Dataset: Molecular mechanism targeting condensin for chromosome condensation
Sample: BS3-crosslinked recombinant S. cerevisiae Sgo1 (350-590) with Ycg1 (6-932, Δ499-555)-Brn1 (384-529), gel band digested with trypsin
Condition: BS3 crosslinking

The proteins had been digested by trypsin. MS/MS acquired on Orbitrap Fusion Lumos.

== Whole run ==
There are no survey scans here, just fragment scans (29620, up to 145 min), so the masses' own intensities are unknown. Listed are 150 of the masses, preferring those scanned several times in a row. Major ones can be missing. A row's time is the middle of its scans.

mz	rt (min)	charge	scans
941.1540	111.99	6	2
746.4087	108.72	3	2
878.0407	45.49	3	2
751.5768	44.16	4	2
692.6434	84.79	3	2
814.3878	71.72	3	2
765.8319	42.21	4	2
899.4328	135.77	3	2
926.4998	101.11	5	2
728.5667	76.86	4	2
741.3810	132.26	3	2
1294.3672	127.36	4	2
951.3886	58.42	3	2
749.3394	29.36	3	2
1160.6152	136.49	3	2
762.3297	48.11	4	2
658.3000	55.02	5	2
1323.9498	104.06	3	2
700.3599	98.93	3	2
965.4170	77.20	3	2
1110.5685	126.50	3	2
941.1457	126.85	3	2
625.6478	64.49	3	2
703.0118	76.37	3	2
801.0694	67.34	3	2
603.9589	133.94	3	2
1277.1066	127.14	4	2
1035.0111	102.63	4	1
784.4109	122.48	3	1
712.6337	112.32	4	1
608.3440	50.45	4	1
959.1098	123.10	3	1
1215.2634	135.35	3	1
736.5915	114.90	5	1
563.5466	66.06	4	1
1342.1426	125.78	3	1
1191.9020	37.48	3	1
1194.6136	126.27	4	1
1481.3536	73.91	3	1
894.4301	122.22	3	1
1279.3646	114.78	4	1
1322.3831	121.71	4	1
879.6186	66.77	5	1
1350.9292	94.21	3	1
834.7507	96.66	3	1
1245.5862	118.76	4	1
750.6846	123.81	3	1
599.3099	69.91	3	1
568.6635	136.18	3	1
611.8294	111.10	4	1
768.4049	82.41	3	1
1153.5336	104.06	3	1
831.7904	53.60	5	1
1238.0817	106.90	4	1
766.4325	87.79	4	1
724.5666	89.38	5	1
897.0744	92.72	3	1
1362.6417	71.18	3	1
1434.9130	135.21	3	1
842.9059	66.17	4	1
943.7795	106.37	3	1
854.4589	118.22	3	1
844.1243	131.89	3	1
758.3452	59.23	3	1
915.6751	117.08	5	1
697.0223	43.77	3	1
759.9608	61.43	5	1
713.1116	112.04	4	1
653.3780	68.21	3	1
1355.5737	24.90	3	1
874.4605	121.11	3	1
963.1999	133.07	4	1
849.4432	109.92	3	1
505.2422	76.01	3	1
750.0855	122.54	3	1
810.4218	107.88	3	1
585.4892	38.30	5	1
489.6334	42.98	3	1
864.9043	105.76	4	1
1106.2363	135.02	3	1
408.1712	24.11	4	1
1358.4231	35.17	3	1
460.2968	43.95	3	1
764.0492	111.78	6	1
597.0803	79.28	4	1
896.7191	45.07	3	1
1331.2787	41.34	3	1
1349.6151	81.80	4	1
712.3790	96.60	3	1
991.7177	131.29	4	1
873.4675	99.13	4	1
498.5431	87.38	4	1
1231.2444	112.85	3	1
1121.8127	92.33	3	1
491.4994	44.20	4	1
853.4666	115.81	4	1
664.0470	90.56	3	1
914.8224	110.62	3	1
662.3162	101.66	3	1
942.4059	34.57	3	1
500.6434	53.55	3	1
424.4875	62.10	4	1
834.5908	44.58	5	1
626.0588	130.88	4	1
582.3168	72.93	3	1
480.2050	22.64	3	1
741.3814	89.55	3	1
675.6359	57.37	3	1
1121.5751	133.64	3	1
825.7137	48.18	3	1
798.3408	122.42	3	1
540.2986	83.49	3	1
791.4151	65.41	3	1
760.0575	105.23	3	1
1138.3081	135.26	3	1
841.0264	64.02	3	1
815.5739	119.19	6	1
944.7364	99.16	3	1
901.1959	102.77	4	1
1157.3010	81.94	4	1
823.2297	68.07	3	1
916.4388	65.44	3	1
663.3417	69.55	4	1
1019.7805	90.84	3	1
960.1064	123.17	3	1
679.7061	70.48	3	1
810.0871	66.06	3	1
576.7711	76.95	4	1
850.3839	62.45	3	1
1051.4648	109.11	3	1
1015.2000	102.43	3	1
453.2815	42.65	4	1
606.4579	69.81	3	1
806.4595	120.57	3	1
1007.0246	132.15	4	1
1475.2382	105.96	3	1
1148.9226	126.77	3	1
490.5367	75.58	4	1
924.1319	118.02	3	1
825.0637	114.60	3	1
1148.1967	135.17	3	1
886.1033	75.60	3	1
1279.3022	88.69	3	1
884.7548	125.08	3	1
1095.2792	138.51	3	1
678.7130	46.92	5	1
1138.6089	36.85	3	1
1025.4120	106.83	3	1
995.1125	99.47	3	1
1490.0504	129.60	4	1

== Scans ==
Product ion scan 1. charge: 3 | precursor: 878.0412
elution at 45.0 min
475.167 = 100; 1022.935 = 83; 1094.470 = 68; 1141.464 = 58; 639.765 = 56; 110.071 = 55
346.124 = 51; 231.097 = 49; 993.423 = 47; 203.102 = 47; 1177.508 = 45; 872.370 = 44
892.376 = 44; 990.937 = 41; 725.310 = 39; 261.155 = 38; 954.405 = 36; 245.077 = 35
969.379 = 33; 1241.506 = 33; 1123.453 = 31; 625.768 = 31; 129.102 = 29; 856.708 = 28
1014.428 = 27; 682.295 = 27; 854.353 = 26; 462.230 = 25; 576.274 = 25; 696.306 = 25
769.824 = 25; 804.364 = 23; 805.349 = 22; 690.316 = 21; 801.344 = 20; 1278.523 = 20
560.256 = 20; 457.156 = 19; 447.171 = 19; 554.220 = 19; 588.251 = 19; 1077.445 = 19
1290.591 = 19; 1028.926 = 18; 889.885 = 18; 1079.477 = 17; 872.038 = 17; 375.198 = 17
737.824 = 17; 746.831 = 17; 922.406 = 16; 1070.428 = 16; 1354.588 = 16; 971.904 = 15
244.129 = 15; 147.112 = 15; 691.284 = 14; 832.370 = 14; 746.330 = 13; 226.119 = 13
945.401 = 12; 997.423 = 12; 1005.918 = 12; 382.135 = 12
Peak identities:
b4: 475.17
y18^2: 1022.94
y10: 1094.47
b10: 1141.46
b11^2: 639.77
imm. H: 110.07
b3: 346.12
b2: 231.10
y9: 993.42
a2: 203.10
y11-64: 1177.51
prec-17^3: 872.37
y8: 892.38
y18-64^2: 990.94
b6: 725.31
y2: 261.16
y17^2: 954.41
int(ED): 245.08
b8: 969.38
y11: 1241.51
b10-18: 1123.45
y1-18: 129.10
prec-64^3: 856.71
y18-17^2: 1014.43
b7: 854.35
y4: 462.23
y5: 576.27
b12^2: 696.31
b13^2: 769.82
y7: 805.35
y6: 690.32
y21^3: 801.34
b11: 1278.52
a5: 560.26
b4-18: 457.16
a4: 447.17
b5: 588.25
y10-17: 1077.45
y12-64: 1290.59
b18^2: 1028.93
y16^2: 889.89
y19^2: 1079.48
prec-18^3: 872.04
y3: 375.20
y13^2 M+1: 746.83
y17-64^2: 922.41
b9: 1070.43
y12: 1354.59
b17^2: 971.90
y2-17: 244.13
y1: 147.11
y15^2: 832.37
y13^2: 746.33
y17-18^2: 945.40
int(HED): 382.14
Assignment: TEDEIHEDTAHLM(ox)TTSN(deam)NNSNNK - fairly high, 95%

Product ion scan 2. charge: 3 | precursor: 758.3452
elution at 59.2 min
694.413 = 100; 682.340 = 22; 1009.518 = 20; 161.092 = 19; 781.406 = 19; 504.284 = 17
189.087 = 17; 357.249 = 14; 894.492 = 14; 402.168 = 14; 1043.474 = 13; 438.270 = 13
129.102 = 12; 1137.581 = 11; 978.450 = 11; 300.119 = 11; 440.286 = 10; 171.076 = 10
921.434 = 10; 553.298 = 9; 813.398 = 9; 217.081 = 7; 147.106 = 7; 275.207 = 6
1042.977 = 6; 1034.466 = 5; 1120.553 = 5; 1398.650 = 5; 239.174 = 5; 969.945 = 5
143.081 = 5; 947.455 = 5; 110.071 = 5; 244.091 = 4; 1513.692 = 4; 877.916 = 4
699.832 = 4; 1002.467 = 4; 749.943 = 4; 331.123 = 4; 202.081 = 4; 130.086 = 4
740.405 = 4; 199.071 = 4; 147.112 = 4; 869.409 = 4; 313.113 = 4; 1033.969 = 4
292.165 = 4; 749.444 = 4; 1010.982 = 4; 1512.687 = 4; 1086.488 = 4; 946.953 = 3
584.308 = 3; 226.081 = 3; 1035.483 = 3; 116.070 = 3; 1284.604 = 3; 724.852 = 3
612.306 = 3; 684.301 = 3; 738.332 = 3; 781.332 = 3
Peak identities:
y5: 682.34
y8: 1009.52
a2: 161.09
y6: 781.41
b2: 189.09
y7: 894.49
y17^2 M+1: 1043.47
y3: 438.27
y1-18: 129.10
y9: 1137.58
y16^2: 978.45
b3-18: 300.12
b2-18: 171.08
y15^2: 921.43
y4: 553.30
y13^2: 813.40
int(SQ(deam)): 217.08
y2: 275.21
y17^2: 1042.98
y17-17^2: 1034.47
y9-17: 1120.55
y11: 1398.65
y16-17^2: 969.95
int(Q(deam)N): 244.09
y12 M+1: 1513.69
y14^2: 877.92
y11^2: 699.83
int(SQ(deam)N): 331.12
int(NS): 202.08
y1-17: 130.09
int(SQ(deam)-18): 199.07
y1: 147.11
y14-17^2: 869.41
int(SQ(deam)N-18): 313.11
y17-18^2: 1033.97
int(YK): 292.17
y12: 1512.69
y18^2: 1086.49
y10: 1284.60
Assignment: TSQ(deam)NSELNNM(ox)QDLVEDYKK - high, 98%

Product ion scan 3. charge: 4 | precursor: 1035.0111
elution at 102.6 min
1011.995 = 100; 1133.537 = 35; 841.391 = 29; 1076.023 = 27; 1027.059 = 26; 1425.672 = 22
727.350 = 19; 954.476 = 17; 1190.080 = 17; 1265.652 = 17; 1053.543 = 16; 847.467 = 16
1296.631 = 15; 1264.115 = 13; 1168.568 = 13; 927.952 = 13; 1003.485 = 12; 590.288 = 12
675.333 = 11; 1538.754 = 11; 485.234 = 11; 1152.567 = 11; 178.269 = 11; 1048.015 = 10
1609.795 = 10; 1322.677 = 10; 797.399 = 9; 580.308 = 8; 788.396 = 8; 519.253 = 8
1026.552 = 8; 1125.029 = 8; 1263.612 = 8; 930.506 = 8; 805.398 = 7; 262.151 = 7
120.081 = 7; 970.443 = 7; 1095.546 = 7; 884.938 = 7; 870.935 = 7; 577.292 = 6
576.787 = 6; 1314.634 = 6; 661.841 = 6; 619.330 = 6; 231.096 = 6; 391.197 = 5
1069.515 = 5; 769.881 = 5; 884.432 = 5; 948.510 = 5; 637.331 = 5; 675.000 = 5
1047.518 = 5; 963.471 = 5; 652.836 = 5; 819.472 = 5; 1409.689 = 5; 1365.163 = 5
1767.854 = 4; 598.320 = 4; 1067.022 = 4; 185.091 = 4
Peak identities:
y19^2: 1012.00
y22^2: 1133.54
y7: 841.39
y21^2: 1076.02
y12: 1425.67
y6: 727.35
y8: 954.48
y23^2: 1190.08
b12: 1265.65
y9: 1053.54
b8: 847.47
y11: 1296.63
y24^2 M+1: 1264.12
y10: 1168.57
y17^2: 927.95
y19-17^2: 1003.49
y5: 590.29
y19^3 M+1: 675.33
y13: 1538.75
int(PASSAA): 485.23
b11: 1152.57
y20^2 M+1: 1048.02
y14: 1609.80
b13: 1322.68
b16-18^2: 797.40
b5: 580.31
y4: 519.25
y22-17^2: 1125.03
y24^2: 1263.61
b9-18: 930.51
y14^2: 805.40
y2: 262.15
imm. F: 120.08
b10: 1095.55
y16^2 M+1: 884.94
b17-18^2: 870.94
b11^2 M+1: 577.29
b11^2: 576.79
b13^2: 661.84
b2: 231.10
y3: 391.20
y13^2: 769.88
y16^2: 884.43
b9: 948.51
b6: 637.33
y19^3: 675.00
y20^2: 1047.52
y18^2: 963.47
b13-18^2: 652.84
a8: 819.47
y16: 1767.85
y21-18^2: 1067.02
Assignment: TELVHGPITM(ox)GLGSTTFLDGAPASSAAIEQDVINHAQESR - high, 99%

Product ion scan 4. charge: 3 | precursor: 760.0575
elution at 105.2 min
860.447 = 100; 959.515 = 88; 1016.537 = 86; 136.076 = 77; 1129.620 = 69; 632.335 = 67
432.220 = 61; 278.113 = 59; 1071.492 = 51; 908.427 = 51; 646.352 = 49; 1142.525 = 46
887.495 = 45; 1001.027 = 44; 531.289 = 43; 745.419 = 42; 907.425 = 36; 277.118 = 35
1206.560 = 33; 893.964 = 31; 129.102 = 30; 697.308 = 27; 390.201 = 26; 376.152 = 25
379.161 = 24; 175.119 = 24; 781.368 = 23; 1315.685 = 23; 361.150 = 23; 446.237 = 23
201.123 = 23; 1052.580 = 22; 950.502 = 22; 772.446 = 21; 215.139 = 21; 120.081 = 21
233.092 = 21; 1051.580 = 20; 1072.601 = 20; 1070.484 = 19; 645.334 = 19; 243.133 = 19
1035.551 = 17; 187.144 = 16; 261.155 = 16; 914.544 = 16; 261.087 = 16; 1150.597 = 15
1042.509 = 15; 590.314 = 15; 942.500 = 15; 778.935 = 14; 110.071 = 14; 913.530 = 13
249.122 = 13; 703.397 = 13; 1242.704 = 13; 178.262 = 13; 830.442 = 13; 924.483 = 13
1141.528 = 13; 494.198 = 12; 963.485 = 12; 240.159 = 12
Peak identities:
y8: 860.45
y9: 959.52
imm. Y: 136.08
y6: 632.34
y4: 432.22
b2: 278.11
y18^2: 1001.03
y5: 531.29
y7: 745.42
b10: 1206.56
y16^2: 893.96
y1-18: 129.10
b3: 379.16
y12: 1315.69
b3-18: 361.15
int(TV): 201.12
y17^2: 950.50
int(TI): 215.14
y10: 1072.60
int(TI-28): 187.14
y2: 261.16
b2-17: 261.09
y14^2: 778.94
b8: 963.49
Assignment: YNTIDDLKDQIVDLTVGNNK - high, 99%

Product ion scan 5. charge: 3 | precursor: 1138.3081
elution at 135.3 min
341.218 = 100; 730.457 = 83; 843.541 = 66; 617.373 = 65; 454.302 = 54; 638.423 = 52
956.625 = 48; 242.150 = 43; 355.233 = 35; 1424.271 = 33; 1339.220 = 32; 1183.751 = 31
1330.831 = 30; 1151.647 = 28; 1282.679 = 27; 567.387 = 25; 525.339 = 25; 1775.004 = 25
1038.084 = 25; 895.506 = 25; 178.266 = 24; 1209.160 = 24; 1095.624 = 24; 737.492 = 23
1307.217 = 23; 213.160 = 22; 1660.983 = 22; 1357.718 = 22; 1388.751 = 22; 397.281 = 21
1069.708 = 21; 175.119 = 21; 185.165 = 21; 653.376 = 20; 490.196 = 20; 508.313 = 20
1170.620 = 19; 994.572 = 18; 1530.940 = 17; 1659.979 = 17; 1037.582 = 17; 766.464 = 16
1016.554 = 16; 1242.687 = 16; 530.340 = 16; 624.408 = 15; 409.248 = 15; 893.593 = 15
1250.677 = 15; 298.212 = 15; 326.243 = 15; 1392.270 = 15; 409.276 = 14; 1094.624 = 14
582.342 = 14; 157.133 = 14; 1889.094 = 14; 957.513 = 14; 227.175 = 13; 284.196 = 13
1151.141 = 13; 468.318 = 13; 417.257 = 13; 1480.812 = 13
Peak identities:
b3: 341.22
y6: 730.46
y7: 843.54
y5: 617.37
b4: 454.30
b6: 638.42
y8: 956.63
int(LQ): 242.15
int(LQL): 355.23
y10: 1183.75
y11: 1330.83
y20^2 M+1: 1151.65
b5: 567.39
y15: 1775.00
y18^2 M+1: 1038.08
b7: 737.49
b2: 213.16
y14 M+1: 1660.98
int(LLAV): 397.28
y9: 1069.71
y1: 175.12
a2: 185.17
int(IM(ox)DN): 490.20
y13: 1530.94
y14: 1659.98
y18^2: 1037.58
y4: 530.34
int(LLA): 298.21
b10-18: 1094.62
int(LL): 227.18
int(LAV): 284.20
y20^2: 1151.14
int(LQLL): 468.32
y3: 417.26
Assignment: VLQLLAVIM(ox)DNIGEIDESLFNLLILSLNKR - high, 99%

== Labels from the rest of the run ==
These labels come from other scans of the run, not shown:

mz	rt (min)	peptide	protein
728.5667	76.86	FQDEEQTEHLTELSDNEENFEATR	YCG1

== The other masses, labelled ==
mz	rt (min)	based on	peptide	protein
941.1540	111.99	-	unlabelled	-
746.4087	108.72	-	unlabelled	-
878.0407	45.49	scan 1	TEDEIHEDTAHLM(ox)TTSN(deam)NNSNNK	SGO1
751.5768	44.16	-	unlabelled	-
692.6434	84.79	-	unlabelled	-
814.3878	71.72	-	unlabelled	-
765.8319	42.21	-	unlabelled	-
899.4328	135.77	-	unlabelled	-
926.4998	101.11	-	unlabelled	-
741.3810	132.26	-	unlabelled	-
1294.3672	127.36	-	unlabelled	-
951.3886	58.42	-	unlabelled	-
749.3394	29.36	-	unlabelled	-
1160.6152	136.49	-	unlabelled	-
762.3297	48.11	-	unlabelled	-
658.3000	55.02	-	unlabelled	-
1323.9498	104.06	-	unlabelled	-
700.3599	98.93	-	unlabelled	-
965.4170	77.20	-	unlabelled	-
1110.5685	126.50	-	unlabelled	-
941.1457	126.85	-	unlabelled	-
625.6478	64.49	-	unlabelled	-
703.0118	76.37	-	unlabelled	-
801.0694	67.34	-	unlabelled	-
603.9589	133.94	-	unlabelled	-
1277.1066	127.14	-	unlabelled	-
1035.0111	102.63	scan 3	TELVHGPITM(ox)GLGSTTFLDGAPASSAAIEQDVINHAQESR	YHR097C
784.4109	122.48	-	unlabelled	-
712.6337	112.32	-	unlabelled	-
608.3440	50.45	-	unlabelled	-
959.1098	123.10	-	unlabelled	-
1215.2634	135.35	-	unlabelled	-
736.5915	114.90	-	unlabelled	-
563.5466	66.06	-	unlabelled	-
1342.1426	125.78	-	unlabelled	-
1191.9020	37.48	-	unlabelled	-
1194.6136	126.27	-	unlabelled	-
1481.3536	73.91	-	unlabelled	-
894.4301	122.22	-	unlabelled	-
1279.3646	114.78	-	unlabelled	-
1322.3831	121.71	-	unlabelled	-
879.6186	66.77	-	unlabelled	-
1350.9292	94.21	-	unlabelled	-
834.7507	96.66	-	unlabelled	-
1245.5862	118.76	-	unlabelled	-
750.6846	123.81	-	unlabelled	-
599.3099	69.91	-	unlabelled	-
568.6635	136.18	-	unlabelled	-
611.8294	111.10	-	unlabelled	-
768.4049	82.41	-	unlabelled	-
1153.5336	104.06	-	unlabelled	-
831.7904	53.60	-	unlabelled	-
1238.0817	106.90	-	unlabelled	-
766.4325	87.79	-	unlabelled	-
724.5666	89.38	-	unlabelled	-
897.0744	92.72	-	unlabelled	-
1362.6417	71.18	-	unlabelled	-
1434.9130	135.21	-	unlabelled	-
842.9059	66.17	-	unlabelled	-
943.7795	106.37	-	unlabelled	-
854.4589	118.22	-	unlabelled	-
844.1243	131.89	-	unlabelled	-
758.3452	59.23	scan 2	TSQ(deam)NSELNNM(ox)QDLVEDYKK	KRT2 of Homo sapiens (or a close relative), a contaminant
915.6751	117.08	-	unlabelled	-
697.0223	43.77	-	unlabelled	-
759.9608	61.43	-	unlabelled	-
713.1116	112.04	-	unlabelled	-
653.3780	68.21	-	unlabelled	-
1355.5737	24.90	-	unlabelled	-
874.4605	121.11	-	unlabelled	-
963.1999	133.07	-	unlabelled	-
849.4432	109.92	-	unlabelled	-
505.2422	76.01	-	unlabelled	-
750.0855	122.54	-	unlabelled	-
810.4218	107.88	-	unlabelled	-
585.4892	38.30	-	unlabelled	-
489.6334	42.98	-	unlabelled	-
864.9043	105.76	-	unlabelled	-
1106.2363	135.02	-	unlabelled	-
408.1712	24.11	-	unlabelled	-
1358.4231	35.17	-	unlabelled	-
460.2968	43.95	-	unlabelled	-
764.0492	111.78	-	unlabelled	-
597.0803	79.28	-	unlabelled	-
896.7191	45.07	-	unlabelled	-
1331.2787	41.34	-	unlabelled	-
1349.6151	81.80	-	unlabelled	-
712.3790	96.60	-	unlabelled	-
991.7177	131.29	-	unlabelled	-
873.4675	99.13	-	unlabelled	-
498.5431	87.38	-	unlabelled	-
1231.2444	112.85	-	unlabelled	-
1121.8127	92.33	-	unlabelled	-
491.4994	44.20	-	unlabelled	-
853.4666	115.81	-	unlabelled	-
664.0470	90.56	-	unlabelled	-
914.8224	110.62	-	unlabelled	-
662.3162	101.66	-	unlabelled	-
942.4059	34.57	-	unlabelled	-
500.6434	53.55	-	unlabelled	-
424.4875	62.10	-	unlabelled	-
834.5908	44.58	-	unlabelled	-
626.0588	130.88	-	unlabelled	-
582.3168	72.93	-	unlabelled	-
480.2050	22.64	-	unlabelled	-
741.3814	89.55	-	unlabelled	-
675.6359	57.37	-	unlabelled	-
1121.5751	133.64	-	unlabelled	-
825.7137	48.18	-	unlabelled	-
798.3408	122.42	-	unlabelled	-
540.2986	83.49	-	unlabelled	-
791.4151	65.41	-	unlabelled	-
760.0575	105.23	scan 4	YNTIDDLKDQIVDLTVGNNK	KRT9 of Homo sapiens (or a close relative), a contaminant
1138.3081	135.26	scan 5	VLQLLAVIM(ox)DNIGEIDESLFNLLILSLNKR	YCG1
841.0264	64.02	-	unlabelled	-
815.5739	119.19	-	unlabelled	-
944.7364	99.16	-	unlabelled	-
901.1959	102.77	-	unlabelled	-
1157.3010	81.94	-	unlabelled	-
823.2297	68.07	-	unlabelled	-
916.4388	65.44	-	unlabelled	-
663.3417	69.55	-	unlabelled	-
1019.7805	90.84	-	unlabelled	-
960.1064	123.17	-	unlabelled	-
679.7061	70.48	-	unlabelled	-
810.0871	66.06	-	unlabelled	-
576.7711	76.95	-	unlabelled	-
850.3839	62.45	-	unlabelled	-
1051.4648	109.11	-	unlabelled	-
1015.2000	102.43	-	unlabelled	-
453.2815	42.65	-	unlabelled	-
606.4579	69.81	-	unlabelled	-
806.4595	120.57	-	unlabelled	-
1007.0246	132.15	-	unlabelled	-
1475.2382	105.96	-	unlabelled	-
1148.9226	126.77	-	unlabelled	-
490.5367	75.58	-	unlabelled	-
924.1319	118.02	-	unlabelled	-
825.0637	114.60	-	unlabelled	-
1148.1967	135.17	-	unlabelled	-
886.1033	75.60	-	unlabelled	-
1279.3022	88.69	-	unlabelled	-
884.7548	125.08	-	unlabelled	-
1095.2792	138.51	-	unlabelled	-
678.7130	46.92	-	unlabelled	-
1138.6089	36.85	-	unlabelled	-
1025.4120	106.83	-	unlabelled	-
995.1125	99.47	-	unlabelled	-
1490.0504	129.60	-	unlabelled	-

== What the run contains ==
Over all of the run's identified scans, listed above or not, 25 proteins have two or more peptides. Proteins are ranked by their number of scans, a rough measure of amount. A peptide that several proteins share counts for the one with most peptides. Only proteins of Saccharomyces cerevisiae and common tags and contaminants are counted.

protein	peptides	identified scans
Condensin complex subunit 3 (YCG1, Q06680)	111	759
Shugoshin (SGO1, Q08490)	54	259
Condensin complex subunit 2 (BRN1, P38170)	24	189
Keratin, type II cytoskeletal 1 (KRT1, P04264, Homo sapiens), a common contaminant	24	43
Keratin, type I cytoskeletal 9 (KRT9, P35527, Homo sapiens), a common contaminant	21	34
RNA-binding protein SRO9 (SRO9, P25567)	19	33
Heat shock protein SSA1 (SSA1, P10591)	20	24
Keratin, type I cytoskeletal 10 (KRT10, P13645, Homo sapiens), a common contaminant	14	24
Ribosome-associated molecular chaperone SSB2 (SSB2, P40150)	18	20
Keratin, type II cytoskeletal 2 epidermal (KRT2, P35908, Homo sapiens), a common contaminant	11	15
Maltose/maltodextrin-binding periplasmic protein (malE, P0AEX9, Escherichia coli)	8	13
Uncharacterized protein YHR097C (YHR097C, P38809)	9	12
Hornerin (HRNR, Q86YZ3, Homo sapiens), a common contaminant	9	10
Keratin, type I cytoskeletal 14 (KRT14, P02533, Homo sapiens), a common contaminant	7	8
Keratin, type I cytoskeletal 16 (KRT16, P08779, Homo sapiens), a common contaminant	6	6
Heat shock protein SSA2 (SSA2, P10592)	5	6
Keratin, type II cytoskeletal 5 (KRT5, P13647, Homo sapiens), a common contaminant	5	5
Myosin-3 (MYO3, P36006)	4	5
Multifunctional protein URA2 (URA2, P07259)	2	5
Protein SOF1 (SOF1, P33750)	4	4
Trypsin (P00761, Sus scrofa), a common contaminant	3	3
Alpha-S1-casein (CSN1S1, P02662, Bos taurus), a common contaminant	3	3
Uncharacterized protein JIP4 (JIP4, Q03361)	2	2
Alpha-S2-casein (CSN1S2, P02663, Bos taurus), a common contaminant	2	2
Keratin, type II cytoskeletal 6A (KRT6A, P02538, Homo sapiens), a common contaminant	2	2